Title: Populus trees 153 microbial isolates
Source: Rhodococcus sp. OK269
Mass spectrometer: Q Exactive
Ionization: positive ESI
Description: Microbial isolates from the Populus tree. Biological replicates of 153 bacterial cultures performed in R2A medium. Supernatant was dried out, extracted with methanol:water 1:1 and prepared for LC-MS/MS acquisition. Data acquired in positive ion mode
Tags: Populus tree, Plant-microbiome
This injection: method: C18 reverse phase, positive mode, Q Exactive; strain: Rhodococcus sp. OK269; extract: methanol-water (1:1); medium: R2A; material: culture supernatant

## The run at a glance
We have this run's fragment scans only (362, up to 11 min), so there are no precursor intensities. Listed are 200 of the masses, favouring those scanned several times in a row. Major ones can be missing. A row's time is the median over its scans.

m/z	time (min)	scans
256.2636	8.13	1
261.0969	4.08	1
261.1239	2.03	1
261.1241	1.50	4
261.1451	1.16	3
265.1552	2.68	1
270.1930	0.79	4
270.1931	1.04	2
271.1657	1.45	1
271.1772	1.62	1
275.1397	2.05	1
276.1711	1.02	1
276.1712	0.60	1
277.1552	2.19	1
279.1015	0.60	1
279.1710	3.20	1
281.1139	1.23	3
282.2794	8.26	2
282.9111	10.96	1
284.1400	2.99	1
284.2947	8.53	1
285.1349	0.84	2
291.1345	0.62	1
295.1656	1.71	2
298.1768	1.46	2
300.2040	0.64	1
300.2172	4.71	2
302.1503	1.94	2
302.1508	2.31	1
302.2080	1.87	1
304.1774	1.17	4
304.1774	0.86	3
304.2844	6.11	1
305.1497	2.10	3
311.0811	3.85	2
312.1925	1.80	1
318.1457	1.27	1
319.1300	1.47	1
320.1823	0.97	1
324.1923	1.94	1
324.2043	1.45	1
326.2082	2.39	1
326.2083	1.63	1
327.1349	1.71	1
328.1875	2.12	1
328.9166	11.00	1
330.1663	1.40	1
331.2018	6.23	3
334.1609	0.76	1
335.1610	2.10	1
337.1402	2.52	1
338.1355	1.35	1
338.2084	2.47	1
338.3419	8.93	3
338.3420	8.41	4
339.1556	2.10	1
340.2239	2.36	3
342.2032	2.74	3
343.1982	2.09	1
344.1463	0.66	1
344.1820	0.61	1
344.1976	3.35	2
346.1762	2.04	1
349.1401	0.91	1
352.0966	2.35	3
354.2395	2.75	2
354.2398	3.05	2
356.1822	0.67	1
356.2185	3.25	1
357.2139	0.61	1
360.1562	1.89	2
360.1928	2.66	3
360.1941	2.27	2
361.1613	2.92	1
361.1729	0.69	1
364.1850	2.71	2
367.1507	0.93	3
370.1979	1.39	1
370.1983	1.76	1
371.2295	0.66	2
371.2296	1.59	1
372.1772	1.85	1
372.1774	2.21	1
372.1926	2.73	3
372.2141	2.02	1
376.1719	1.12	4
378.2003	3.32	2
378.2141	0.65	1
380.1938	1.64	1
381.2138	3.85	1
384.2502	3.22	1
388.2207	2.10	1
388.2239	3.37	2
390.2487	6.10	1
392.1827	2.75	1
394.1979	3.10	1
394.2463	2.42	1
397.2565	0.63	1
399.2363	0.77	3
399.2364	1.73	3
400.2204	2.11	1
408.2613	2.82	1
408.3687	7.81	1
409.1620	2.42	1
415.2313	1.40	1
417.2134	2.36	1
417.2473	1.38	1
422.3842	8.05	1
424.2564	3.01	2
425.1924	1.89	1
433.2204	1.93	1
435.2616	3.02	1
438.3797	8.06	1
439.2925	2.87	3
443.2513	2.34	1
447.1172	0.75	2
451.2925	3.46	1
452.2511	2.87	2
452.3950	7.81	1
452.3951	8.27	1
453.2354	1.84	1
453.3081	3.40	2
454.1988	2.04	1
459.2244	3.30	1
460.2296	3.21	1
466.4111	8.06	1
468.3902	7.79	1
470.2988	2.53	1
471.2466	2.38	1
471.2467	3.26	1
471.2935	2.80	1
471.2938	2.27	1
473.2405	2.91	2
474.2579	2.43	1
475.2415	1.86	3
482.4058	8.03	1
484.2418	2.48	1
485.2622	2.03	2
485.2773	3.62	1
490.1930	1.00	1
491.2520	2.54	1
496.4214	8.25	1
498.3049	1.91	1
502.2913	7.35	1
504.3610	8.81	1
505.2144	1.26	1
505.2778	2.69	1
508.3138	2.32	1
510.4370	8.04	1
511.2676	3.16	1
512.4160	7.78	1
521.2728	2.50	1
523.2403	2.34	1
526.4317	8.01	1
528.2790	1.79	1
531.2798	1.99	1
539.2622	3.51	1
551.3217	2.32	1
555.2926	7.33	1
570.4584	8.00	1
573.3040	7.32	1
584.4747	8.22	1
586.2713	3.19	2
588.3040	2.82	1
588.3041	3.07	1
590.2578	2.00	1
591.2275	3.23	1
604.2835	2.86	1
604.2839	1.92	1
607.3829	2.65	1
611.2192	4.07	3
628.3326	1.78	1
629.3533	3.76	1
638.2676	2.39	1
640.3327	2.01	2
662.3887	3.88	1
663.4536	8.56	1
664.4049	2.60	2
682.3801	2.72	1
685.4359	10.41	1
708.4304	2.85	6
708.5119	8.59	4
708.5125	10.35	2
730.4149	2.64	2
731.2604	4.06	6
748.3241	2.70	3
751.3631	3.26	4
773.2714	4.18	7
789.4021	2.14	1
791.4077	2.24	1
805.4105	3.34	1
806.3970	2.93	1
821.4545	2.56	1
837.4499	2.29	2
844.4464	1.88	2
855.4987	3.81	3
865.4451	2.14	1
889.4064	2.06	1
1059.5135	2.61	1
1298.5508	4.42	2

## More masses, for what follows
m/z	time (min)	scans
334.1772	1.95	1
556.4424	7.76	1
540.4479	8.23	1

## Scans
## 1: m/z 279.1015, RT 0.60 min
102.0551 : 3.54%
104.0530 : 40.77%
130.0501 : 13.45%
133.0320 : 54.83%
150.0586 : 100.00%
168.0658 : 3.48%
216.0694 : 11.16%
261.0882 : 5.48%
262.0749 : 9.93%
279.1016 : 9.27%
C10H18N2O5S, seen as [M+H]+. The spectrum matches gamma-Glutamylmethionine, CSCCC(NC(=O)CCC(N)C(=O)O)C(=O)O (MSI level 2).
Fragment ions:
279.1016 precursor
262.0749 C10H16NO5S+ (NH3 lost)
216.0694 C9H14NO3S+ (CH5NO2 lost)
168.0658 C8H10NO3+
150.0586 C5H12NO2S+ from *NC(CCSC)C(=O)O
133.0320 C5H9O2S+ from *C(CCSC)C(=O)O
130.0501 C5H8NO3+ from *C(=O)CCC(N)C(=O)O
104.0530 C4H10NS+
102.0551 C4H8NO2+ from *CCC(N)C(=O)O

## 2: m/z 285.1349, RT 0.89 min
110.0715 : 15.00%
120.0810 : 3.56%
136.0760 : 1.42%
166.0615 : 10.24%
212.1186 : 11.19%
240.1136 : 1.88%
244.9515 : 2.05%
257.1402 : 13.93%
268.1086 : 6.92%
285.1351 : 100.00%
Tentatively CYCLO(-HIS-PHE), O=C1NC(Cc2cnc[nH]2)C(=O)NC1Cc1ccccc1 or a related isomer (C15H16N4O2, [M+H]+). Confidence 0.65.
Fragment ions:
285.1351 precursor
268.1086 C15H14N3O2+ (NH3 lost)
257.1402 C14H17N4O+ (CO lost)
240.1136 C14H14N3O+ (CH3NO lost)
212.1186 C13H14N3+ (C2H3NO2 lost)
166.0615 C7H8N3O2+
136.0760 C8H10NO+
120.0810 C8H10N+
110.0715 C5H8N3+

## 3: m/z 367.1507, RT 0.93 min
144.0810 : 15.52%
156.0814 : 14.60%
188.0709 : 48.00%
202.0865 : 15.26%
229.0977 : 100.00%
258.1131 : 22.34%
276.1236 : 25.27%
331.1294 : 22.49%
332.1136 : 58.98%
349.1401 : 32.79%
Likely 1-beta-D-Glucopyranosyl-L-tryptophan, NC(Cc1cn(C2OC(CO)C(O)C(O)C2O)c2ccccc12)C(=O)O or a close isomer (C17H22N2O7, [M+H]+). Confidence 0.84.
Fragment ions:
349.1401 C17H21N2O6+ (H2O lost)
332.1136 C17H18NO6+ (H2O + NH3 lost)
331.1294 C17H19N2O5+ (2 H2O lost)
276.1236 C15H18NO4+ (C2H5NO3 lost)
258.1131 C15H16NO3+
229.0977 C13H13N2O2+
202.0865 C12H12NO2+
188.0709 C11H10NO2+
156.0814 C11H10N+
144.0810 C10H10N+

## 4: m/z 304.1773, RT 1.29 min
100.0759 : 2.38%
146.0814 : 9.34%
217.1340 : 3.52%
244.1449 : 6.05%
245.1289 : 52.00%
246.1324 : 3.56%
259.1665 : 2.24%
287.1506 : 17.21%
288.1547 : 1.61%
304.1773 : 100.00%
Tentatively N=C(N)NCCCC1NC(=O)C(Cc2ccccc2)NC1=O or a related isomer (C15H21N5O2, [M+H]+). Confidence 0.66.
Fragment ions:
304.1773 precursor
287.1506 C15H19N4O2+ (NH3 lost)
245.1289 C14H17N2O2+ (CH5N3 lost)
244.1449 C14H18N3O+ (CH4N2O lost)
217.1340 C13H17N2O+ (C2H5N3O lost)
100.0759 C5H10NO+

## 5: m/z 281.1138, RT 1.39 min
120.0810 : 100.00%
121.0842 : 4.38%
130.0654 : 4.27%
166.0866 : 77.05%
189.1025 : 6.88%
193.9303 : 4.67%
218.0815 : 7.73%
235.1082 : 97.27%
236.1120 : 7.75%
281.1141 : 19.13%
Formula C13H16N2O5, ion [M+H]+. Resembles Asp-Phe (NC(CC(=O)O)C(=O)NC(Cc1ccccc1)C(=O)O) but not peak for peak; possibly an isomer.
Fragment ions:
281.1141 precursor
235.1082 C12H15N2O3+ (CH2O2 lost)
166.0866 C9H12NO2+
130.0654 C9H8N+
120.0810 C8H10N+

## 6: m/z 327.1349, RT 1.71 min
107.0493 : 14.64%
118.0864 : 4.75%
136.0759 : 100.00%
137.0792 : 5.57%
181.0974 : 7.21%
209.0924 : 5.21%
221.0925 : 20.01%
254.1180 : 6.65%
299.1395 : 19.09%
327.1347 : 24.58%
Tentatively O=C1NC(Cc2ccc(O)cc2)C(=O)NC1Cc1ccc(O)cc1 or a related isomer (C18H18N2O4, [M+H]+). Confidence 0.68.
Fragment ions:
327.1347 precursor
299.1395 C17H19N2O3+ (CO lost)
254.1180 C16H16NO2+ (C2H3NO2 lost)
221.0925 C11H13N2O3+
209.0924 C10H13N2O3+
181.0974 C9H13N2O2+
136.0759 C8H10NO+
118.0864 C5H12NO2+
107.0493 C7H7O+

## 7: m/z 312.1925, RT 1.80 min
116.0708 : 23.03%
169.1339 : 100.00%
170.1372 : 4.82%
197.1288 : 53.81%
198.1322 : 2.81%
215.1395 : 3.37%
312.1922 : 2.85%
Tentatively Pro-Val-Pro, CC(C)C(NC(=O)C1CCCN1)C(=O)N1CCCC1C(=O)O or a related isomer (C15H25N3O4, [M+H]+). Confidence 0.52.
Chance of each structure for C15H25N3O4 [M+H]+:
30% Pro-Val-Pro, CC(C)C(NC(=O)C1CCCN1)C(=O)N1CCCC1C(=O)O
11% Val-pro-pro, CC(C)C(N)C(=O)N1CCCC1C(=O)N1CCCC1C(=O)O
59% other
Fragment ions:
312.1922 precursor
197.1288 C10H17N2O2+
169.1339 C9H17N2O+
116.0708 C5H10NO2+

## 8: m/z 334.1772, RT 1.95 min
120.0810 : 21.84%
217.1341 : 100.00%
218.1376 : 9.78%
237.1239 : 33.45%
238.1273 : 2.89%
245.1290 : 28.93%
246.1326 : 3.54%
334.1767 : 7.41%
Tentatively Pro-Phe-Ala, CC(NC(=O)C(Cc1ccccc1)NC(=O)C1CCCN1)C(=O)O or a related isomer (C17H23N3O4, [M+H]+). Confidence 0.52.
Chance of each structure for C17H23N3O4 [M+H]+:
39% Pro-Phe-Ala, CC(NC(=O)C(Cc1ccccc1)NC(=O)C1CCCN1)C(=O)O
61% other
Fragment ions:
334.1767 precursor
245.1290 C14H17N2O2+ (C3H7NO2 lost)
237.1239 C12H17N2O3+ (C5H7NO lost)
217.1341 C13H17N2O+
120.0810 C8H10N+

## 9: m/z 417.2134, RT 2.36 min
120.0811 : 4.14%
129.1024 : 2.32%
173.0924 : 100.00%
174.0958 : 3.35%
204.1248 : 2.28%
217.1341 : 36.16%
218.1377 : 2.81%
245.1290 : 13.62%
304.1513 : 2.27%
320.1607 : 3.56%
Tentatively O=C(O)CNC(=O)C1CCCN1C(=O)C(Cc1ccccc1)NC(=O)C1CCCN1 or a related isomer (C21H28N4O5, [M+H]+). Confidence 0.52.
Fragment ions:
245.1290 C14H17N2O2+
217.1341 C13H17N2O+
173.0924 C7H13N2O3+
120.0811 C8H10N+

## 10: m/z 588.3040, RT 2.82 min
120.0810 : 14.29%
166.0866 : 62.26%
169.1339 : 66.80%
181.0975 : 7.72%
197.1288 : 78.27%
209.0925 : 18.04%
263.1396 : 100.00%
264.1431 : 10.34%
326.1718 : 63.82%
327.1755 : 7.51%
Likely CC(C)C(NC(=O)C1CCCN1)C(=O)NC(CCC(=O)O)C(=O)N1CCCC1C(=O)NC(Cc1ccccc1)C(=O)O or a close isomer (C29H41N5O8, [M+H]+). Confidence 0.80.
Fragment ions:
326.1718 C15H24N3O5+
263.1396 C14H19N2O3+
209.0925 C10H13N2O3+
197.1288 C10H17N2O2+
181.0975 C9H13N2O2+
169.1339 C9H17N2O+
166.0866 C9H12NO2+
120.0810 C8H10N+

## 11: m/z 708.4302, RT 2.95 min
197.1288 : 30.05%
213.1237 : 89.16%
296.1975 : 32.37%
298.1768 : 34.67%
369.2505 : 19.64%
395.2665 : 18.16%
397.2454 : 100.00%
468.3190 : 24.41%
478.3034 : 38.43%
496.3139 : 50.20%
Likely CC(C)C(NC(=O)C(NC(=O)C1CCCN1C(=O)C(N)C(C)O)C(C)C)C(=O)NC(C(=O)N1CCCC1C(=O)N1CCCC1C(=O)O)C(C)C or a close isomer (C34H57N7O9, [M+H]+). Confidence 0.80.
Fragment ions:
496.3139 C24H42N5O6+
397.2454 C19H33N4O5+
395.2665 C20H35N4O4+
369.2505 C18H33N4O4+
296.1975 C15H26N3O3+
213.1237 C10H17N2O3+
197.1288 C10H17N2O2+

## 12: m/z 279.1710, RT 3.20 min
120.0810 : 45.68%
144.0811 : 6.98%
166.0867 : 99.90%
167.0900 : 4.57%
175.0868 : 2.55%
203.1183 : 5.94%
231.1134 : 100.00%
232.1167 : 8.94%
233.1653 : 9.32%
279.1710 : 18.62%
Tentatively H-Leu-Phe-OH, CC(C)CC(N)C(=O)NC(Cc1ccccc1)C(=O)O or a related isomer (C15H22N2O3, [M+H]+). Confidence 0.60. Likely class: Carboxylic acids and derivatives.
Fragment ions:
279.1710 precursor
233.1653 C14H21N2O+ (CH2O2 lost)
231.1134 C13H15N2O2+
203.1183 C12H15N2O+ (C3H8O2 lost)
166.0867 C9H12NO2+
144.0811 C10H10N+
120.0810 C8H10N+

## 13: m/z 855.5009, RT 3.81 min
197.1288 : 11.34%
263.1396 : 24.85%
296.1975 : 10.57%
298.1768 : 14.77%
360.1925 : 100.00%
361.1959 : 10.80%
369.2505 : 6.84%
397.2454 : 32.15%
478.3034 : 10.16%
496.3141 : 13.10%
Tentatively CC(C)C(NC(=O)C(NC(=O)C1CCCN1C(=O)C(N)C(C)O)C(C)C)C(=O)NC(C(=O)N1CCCC1C(=O)N1CCCC1C(=O)NC(Cc1ccccc1)C(=O)O)C(C)C or a related isomer (C43H66N8O10, [M+H]+). Confidence 0.63.
Fragment ions:
296.1975 C15H26N3O3+
263.1396 C14H19N2O3+
197.1288 C10H17N2O2+

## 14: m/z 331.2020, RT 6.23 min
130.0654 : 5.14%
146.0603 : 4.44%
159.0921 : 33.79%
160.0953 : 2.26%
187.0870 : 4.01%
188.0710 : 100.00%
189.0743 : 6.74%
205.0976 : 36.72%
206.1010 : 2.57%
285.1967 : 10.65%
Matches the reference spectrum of Trp-C8:0. Formula C19H26N2O3, ion [M+H]+, structure CCCCCCCC(=O)NC(Cc1c[nH]c2ccccc12)C(=O)O.
Fragment ions:
285.1967 C18H25N2O+ (CH2O2 lost)
205.0976 C11H13N2O2+ from *NC(Cc1c[nH]c2ccccc12)C(=O)O
188.0710 C11H10NO2+ from *C(Cc1c[nH]c2ccccc12)C(=O)O
187.0870 C11H11N2O+
159.0921 C10H11N2+ tryptophan immonium
146.0603 C9H8NO+
130.0654 C9H8N+ indolylmethyl (quinolinium)

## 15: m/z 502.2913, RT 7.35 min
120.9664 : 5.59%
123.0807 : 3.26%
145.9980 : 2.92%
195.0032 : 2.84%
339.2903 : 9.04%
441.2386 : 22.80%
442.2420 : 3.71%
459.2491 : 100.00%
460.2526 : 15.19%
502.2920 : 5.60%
C23H46NO7P, seen as [M+Na]+: LPE 18:1.
Fragment ions:
502.2920 precursor
459.2491 C21H41NaO7P+ (C2H5N lost)
441.2386 C21H39NaO6P+ (C2H7NO lost)
339.2903 C21H39O3+
195.0032 C3H9NaO6P+
145.9980 C2H6NNaO3P+

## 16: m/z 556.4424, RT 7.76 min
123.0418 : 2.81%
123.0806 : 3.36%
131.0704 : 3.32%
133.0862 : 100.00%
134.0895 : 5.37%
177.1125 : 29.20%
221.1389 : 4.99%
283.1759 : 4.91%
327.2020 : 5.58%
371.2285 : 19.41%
Tentatively Octaethylene glycol monododecyl ether, CCCCCCCCCCCCOCCOCCOCCOCCOCCOCCOCCOCCO or a related isomer (C28H58O9, [M+NH4]+). Confidence 0.68.
Fragment ions:
371.2285 C16H35O9+
327.2020 C14H31O8+
283.1759 C12H27O7+
221.1389 C10H21O5+
177.1125 C8H17O4+
133.0862 C6H13O3+

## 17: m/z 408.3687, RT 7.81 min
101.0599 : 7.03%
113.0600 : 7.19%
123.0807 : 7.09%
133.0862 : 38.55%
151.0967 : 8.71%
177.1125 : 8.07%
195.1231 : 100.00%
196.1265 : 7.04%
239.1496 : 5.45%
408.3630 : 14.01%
Tentatively 2-[2-[2-(2-tetradecoxyethoxy)ethoxy]ethoxy]ethanol, CCCCCCCCCCCCCCOCCOCCOCCOCCO or a related isomer (C22H46O5, [M+NH4]+). Confidence 0.69.
Fragment ions:
195.1231 C8H19O5+
151.0967 C6H15O4+
123.0807 C8H11O+
113.0600 C6H9O2+
101.0599 C5H9O2+

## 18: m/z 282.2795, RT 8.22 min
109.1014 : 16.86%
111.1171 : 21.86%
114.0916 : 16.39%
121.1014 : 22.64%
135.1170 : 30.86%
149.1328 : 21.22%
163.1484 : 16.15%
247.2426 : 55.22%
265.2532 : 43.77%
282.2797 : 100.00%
A weak lead: FA 18:1 amide, C18H35NO, [M+H]+. Confidence 0.52.
Fragment ions:
282.2797 precursor
265.2532 C18H33O+ (NH3 lost)
247.2426 C18H31+ (H2O + NH3 lost)
149.1328 C11H17+
135.1170 C10H15+
121.1014 C9H13+
114.0916 C6H12NO+
111.1171 C8H15+
109.1014 C8H13+

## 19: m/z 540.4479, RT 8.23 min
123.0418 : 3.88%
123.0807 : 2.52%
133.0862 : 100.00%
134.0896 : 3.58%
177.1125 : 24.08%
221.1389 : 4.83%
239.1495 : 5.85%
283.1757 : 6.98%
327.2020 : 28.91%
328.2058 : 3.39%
Tentatively CCCCCCCCCCCCCCOCCOCCOCCOCCOCCOCCOCCO or a related isomer (C28H58O8, [M+NH4]+). Confidence 0.51.
Fragment ions:
327.2020 C14H31O8+
283.1757 C12H27O7+
239.1495 C10H23O6+

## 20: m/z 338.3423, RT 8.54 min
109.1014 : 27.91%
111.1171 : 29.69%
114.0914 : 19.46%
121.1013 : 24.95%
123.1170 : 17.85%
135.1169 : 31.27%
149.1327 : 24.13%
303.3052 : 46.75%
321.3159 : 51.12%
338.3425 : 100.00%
Level 3: C22H43NO | [M+H]+ | FA 22:1 amide or isomer.
Fragment ions:
338.3425 precursor
321.3159 C22H41O+ (NH3 lost)
303.3052 C22H39+ (H2O + NH3 lost)
149.1327 C11H17+
135.1169 C10H15+
123.1170 C9H15+
121.1013 C9H13+
114.0914 C6H12NO+
111.1171 C8H15+
109.1014 C8H13+

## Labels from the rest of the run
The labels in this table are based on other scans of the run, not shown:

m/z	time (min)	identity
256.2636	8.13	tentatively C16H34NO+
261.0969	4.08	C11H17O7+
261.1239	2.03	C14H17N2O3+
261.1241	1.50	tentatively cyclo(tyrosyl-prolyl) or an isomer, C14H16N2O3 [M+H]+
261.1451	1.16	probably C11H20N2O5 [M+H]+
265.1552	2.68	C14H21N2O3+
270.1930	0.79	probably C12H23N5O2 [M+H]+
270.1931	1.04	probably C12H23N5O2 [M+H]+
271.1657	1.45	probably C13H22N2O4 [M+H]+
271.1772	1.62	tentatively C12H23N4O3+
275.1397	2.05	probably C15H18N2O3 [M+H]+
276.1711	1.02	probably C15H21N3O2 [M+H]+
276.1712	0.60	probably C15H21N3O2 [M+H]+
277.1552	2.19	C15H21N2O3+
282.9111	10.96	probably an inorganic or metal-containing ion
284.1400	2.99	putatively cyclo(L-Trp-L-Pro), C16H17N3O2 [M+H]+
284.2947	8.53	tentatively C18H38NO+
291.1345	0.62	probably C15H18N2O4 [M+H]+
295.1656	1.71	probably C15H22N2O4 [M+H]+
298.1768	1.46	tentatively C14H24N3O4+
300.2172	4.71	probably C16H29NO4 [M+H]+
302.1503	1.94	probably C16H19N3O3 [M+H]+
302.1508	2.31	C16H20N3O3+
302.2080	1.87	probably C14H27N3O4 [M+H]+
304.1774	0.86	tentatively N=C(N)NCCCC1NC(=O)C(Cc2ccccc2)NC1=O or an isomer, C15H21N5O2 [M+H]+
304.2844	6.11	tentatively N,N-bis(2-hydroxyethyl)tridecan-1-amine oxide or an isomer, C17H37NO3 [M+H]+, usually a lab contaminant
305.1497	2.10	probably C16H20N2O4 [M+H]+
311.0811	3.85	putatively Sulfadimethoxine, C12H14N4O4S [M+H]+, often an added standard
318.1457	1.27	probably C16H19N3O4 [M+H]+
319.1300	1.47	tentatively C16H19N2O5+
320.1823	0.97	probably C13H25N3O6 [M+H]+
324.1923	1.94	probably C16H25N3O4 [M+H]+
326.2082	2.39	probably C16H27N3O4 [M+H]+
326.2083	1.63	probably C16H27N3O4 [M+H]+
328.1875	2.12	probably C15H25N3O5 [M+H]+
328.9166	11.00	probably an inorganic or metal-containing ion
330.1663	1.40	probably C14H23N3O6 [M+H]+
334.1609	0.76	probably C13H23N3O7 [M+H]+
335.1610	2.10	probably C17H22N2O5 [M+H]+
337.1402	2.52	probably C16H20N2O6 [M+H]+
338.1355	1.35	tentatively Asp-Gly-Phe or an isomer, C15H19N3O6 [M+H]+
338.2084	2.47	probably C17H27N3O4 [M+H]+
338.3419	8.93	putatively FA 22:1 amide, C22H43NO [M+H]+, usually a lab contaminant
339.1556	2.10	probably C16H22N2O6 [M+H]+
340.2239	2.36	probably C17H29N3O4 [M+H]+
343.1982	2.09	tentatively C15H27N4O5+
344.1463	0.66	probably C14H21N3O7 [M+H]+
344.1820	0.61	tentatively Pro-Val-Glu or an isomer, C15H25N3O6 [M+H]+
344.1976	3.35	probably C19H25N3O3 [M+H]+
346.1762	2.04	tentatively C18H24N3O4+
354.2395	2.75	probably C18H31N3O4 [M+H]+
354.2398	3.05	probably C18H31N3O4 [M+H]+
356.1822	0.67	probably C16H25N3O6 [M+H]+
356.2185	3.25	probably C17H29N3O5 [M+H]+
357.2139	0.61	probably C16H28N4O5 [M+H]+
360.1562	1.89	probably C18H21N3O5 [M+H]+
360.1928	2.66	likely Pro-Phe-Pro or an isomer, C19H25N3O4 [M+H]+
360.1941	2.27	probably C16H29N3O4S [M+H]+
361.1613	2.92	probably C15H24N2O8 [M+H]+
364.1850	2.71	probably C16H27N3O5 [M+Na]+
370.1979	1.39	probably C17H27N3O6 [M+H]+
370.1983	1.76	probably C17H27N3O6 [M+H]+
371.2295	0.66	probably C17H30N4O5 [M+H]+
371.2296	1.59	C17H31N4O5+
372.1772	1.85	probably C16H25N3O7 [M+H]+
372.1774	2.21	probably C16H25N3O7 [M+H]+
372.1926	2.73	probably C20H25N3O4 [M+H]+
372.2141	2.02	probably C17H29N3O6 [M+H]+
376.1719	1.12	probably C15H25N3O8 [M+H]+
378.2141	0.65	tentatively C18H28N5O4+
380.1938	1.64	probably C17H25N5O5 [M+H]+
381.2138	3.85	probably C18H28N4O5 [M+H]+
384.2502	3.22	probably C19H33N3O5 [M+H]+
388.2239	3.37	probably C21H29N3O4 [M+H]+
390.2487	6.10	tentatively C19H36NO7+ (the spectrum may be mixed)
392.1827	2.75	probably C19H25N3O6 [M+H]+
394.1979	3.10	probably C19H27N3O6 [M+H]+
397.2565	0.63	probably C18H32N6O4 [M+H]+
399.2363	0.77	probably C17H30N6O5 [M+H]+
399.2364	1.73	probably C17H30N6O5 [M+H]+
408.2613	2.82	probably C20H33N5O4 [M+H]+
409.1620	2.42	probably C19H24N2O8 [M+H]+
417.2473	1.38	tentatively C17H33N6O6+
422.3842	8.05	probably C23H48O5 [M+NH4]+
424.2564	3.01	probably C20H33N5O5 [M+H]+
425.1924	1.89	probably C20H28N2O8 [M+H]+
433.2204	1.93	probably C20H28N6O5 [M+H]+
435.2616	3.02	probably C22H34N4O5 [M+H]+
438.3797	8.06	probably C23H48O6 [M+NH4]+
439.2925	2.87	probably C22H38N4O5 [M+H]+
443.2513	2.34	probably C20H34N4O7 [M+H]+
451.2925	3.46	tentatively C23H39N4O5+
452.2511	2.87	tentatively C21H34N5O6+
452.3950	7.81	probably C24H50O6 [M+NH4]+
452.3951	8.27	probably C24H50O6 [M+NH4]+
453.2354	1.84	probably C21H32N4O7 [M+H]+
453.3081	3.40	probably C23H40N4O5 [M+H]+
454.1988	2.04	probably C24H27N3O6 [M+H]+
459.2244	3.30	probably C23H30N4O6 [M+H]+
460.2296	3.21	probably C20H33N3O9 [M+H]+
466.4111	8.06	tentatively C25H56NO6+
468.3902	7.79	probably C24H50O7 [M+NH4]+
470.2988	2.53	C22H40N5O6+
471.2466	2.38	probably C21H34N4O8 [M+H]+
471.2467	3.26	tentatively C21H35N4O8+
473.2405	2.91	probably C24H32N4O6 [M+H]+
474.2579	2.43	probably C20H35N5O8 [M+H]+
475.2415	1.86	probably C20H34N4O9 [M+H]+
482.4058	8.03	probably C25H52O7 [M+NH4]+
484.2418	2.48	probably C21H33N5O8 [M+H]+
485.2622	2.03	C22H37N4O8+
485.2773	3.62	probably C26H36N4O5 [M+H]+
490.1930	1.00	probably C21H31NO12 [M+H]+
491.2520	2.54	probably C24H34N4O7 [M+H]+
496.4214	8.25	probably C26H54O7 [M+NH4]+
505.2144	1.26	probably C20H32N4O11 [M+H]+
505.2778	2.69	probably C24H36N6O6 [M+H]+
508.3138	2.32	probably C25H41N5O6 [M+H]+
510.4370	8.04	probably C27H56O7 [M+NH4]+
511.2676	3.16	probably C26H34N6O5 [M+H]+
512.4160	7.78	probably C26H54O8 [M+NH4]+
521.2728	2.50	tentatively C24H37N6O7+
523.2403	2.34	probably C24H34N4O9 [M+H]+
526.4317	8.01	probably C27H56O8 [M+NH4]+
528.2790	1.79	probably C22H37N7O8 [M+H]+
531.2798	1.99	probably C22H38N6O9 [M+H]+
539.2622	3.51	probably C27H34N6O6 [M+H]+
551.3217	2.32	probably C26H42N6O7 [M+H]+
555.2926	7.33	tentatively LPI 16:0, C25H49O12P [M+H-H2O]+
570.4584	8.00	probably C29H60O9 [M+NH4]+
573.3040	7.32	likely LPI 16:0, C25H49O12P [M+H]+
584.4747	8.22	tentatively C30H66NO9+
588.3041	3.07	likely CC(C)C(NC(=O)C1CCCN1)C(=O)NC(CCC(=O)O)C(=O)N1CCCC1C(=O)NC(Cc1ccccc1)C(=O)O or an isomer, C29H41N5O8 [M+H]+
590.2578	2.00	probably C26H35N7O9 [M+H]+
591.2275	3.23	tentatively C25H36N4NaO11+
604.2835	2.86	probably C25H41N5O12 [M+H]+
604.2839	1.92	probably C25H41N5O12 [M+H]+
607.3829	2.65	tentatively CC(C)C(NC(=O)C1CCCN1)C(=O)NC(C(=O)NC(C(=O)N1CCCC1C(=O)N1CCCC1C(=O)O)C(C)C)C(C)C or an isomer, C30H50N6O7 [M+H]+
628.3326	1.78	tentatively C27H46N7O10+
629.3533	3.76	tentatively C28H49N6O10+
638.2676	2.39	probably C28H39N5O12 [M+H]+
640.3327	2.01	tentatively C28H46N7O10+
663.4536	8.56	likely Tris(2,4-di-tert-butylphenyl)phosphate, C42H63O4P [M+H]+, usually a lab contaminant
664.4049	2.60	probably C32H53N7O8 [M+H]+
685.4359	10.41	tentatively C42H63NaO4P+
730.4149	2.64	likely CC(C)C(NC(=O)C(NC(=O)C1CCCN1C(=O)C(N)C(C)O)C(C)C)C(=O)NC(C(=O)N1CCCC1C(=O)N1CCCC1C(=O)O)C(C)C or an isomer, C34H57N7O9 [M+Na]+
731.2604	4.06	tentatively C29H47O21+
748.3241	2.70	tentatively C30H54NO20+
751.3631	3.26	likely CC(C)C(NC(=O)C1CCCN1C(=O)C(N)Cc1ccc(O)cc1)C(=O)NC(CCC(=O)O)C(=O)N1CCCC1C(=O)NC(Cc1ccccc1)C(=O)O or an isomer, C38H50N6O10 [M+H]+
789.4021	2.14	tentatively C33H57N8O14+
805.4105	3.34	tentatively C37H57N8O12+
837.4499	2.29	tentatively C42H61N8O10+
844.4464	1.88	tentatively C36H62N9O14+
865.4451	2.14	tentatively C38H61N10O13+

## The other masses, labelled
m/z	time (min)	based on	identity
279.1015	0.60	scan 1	putatively gamma-Glutamylmethionine, C10H18N2O5S [M+H]+
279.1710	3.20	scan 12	tentatively H-Leu-Phe-OH or an isomer, C15H22N2O3 [M+H]+
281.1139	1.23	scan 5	tentatively Asp-Phe or an isomer, C13H16N2O5 [M+H]+
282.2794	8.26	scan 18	tentatively FA 18:1 amide, C18H35NO [M+H]+, usually a lab contaminant
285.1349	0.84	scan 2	tentatively CYCLO(-HIS-PHE) or an isomer, C15H16N4O2 [M+H]+
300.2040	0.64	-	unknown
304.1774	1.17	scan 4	tentatively N=C(N)NCCCC1NC(=O)C(Cc2ccccc2)NC1=O or an isomer, C15H21N5O2 [M+H]+
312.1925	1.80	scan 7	tentatively Pro-Val-Pro or an isomer, C15H25N3O4 [M+H]+
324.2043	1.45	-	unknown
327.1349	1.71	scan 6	tentatively O=C1NC(Cc2ccc(O)cc2)C(=O)NC1Cc1ccc(O)cc1 or an isomer, C18H18N2O4 [M+H]+
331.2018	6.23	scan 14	putatively Trp-C8:0, C19H26N2O3 [M+H]+
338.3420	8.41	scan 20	tentatively FA 22:1 amide or an isomer, C22H43NO [M+H]+, usually a lab contaminant
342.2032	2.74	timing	probably [M+H]+ of the molecule that gives 364.1850 (C16H27N3O5)
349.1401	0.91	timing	probably [M+H-H2O]+ of the molecule that gives 367.1507 (likely 1-beta-D-Glucopyranosyl-L-tryptophan or an isomer)
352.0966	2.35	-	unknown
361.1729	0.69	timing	probably [M+NH4]+ of the molecule that gives 344.1463 (C14H21N3O7)
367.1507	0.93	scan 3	likely 1-beta-D-Glucopyranosyl-L-tryptophan or an isomer, C17H22N2O7 [M+H]+
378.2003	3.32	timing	probably [M+Na]+ of the molecule that gives 356.2185 (C17H29N3O5)
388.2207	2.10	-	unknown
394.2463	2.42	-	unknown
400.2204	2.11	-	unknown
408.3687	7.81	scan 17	tentatively 2-[2-[2-(2-tetradecoxyethoxy)ethoxy]ethoxy]ethanol or an isomer, C22H46O5 [M+NH4]+, usually a lab contaminant
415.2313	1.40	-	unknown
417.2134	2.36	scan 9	tentatively O=C(O)CNC(=O)C1CCCN1C(=O)C(Cc1ccccc1)NC(=O)C1CCCN1 or an isomer, C21H28N4O5 [M+H]+
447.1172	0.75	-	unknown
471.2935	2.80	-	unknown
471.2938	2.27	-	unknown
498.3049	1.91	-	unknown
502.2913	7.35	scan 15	putatively LPE 18:1, C23H46NO7P [M+Na]+
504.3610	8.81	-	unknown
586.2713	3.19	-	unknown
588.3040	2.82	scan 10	likely CC(C)C(NC(=O)C1CCCN1)C(=O)NC(CCC(=O)O)C(=O)N1CCCC1C(=O)NC(Cc1ccccc1)C(=O)O or an isomer, C29H41N5O8 [M+H]+
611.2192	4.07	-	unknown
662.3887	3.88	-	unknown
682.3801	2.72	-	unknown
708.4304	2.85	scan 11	likely CC(C)C(NC(=O)C(NC(=O)C1CCCN1C(=O)C(N)C(C)O)C(C)C)C(=O)NC(C(=O)N1CCCC1C(=O)N1CCCC1C(=O)O)C(C)C or an isomer, C34H57N7O9 [M+H]+
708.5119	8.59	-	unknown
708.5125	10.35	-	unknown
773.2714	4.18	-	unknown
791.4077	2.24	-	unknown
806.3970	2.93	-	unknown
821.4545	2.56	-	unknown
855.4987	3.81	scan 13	tentatively CC(C)C(NC(=O)C(NC(=O)C1CCCN1C(=O)C(N)C(C)O)C(C)C)C(=O)NC(C(=O)N1CCCC1C(=O)N1CCCC1C(=O)NC(Cc1ccccc1)C(=O)O)C(C)C or an isomer, C43H66N8O10 [M+H]+
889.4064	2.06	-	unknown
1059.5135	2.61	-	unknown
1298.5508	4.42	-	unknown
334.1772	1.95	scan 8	tentatively Pro-Phe-Ala or an isomer, C17H23N3O4 [M+H]+
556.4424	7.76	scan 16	tentatively Octaethylene glycol monododecyl ether or an isomer, C28H58O9 [M+NH4]+, usually a lab contaminant
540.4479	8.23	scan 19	tentatively CCCCCCCCCCCCCCOCCOCCOCCOCCOCCOCCOCCO or an isomer, C28H58O8 [M+NH4]+, usually a lab contaminant

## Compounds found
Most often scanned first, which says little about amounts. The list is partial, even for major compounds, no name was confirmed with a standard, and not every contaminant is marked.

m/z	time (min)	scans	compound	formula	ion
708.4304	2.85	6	likely CC(C)C(NC(=O)C(NC(=O)C1CCCN1C(=O)C(N)C(C)O)C(C)C)C(=O)NC(C(=O)N1CCCC1C(=O)N1CCCC1C(=O)O)C(C)C or an isomer	C34H57N7O9	[M+H]+
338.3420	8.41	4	tentatively FA 22:1 amide or an isomer, usually a lab contaminant	C22H43NO	[M+H]+
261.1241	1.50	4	tentatively cyclo(tyrosyl-prolyl) or an isomer	C14H16N2O3	[M+H]+
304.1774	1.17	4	tentatively N=C(N)NCCCC1NC(=O)C(Cc2ccccc2)NC1=O or an isomer	C15H21N5O2	[M+H]+
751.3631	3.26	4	likely CC(C)C(NC(=O)C1CCCN1C(=O)C(N)Cc1ccc(O)cc1)C(=O)NC(CCC(=O)O)C(=O)N1CCCC1C(=O)NC(Cc1ccccc1)C(=O)O or an isomer	C38H50N6O10	[M+H]+
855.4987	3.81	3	tentatively CC(C)C(NC(=O)C(NC(=O)C1CCCN1C(=O)C(N)C(C)O)C(C)C)C(=O)NC(C(=O)N1CCCC1C(=O)N1CCCC1C(=O)NC(Cc1ccccc1)C(=O)O)C(C)C or an isomer	C43H66N8O10	[M+H]+
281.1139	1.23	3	tentatively Asp-Phe or an isomer	C13H16N2O5	[M+H]+
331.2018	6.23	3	putatively Trp-C8:0	C19H26N2O3	[M+H]+
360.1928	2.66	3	likely Pro-Phe-Pro or an isomer	C19H25N3O4	[M+H]+
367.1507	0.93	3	likely 1-beta-D-Glucopyranosyl-L-tryptophan or an isomer	C17H22N2O7	[M+H]+
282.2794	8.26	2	tentatively FA 18:1 amide, usually a lab contaminant	C18H35NO	[M+H]+
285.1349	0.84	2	tentatively CYCLO(-HIS-PHE) or an isomer	C15H16N4O2	[M+H]+
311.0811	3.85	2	putatively Sulfadimethoxine, often an added standard	C12H14N4O4S	[M+H]+
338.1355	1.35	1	tentatively Asp-Gly-Phe or an isomer	C15H19N3O6	[M+H]+
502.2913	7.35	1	putatively LPE 18:1	C23H46NO7P	[M+Na]+
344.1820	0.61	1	tentatively Pro-Val-Glu or an isomer	C15H25N3O6	[M+H]+
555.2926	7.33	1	tentatively LPI 16:0	C25H49O12P	[M+H-H2O]+
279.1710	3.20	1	tentatively H-Leu-Phe-OH or an isomer	C15H22N2O3	[M+H]+
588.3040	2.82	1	likely CC(C)C(NC(=O)C1CCCN1)C(=O)NC(CCC(=O)O)C(=O)N1CCCC1C(=O)NC(Cc1ccccc1)C(=O)O or an isomer	C29H41N5O8	[M+H]+
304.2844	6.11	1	tentatively N,N-bis(2-hydroxyethyl)tridecan-1-amine oxide or an isomer, usually a lab contaminant	C17H37NO3	[M+H]+
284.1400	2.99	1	putatively cyclo(L-Trp-L-Pro)	C16H17N3O2	[M+H]+
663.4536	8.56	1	likely Tris(2,4-di-tert-butylphenyl)phosphate, usually a lab contaminant	C42H63O4P	[M+H]+
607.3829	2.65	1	tentatively CC(C)C(NC(=O)C1CCCN1)C(=O)NC(C(=O)NC(C(=O)N1CCCC1C(=O)N1CCCC1C(=O)O)C(C)C)C(C)C or an isomer	C30H50N6O7	[M+H]+
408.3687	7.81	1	tentatively 2-[2-[2-(2-tetradecoxyethoxy)ethoxy]ethoxy]ethanol or an isomer, usually a lab contaminant	C22H46O5	[M+NH4]+
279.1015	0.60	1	putatively gamma-Glutamylmethionine	C10H18N2O5S	[M+H]+
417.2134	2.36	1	tentatively O=C(O)CNC(=O)C1CCCN1C(=O)C(Cc1ccccc1)NC(=O)C1CCCN1 or an isomer	C21H28N4O5	[M+H]+
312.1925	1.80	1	tentatively Pro-Val-Pro or an isomer	C15H25N3O4	[M+H]+
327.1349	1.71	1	tentatively O=C1NC(Cc2ccc(O)cc2)C(=O)NC1Cc1ccc(O)cc1 or an isomer	C18H18N2O4	[M+H]+
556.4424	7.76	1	tentatively Octaethylene glycol monododecyl ether or an isomer, usually a lab contaminant	C28H58O9	[M+NH4]+
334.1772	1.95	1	tentatively Pro-Phe-Ala or an isomer	C17H23N3O4	[M+H]+
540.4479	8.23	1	tentatively CCCCCCCCCCCCCCOCCOCCOCCOCCOCCOCCOCCO or an isomer, usually a lab contaminant	C28H58O8	[M+NH4]+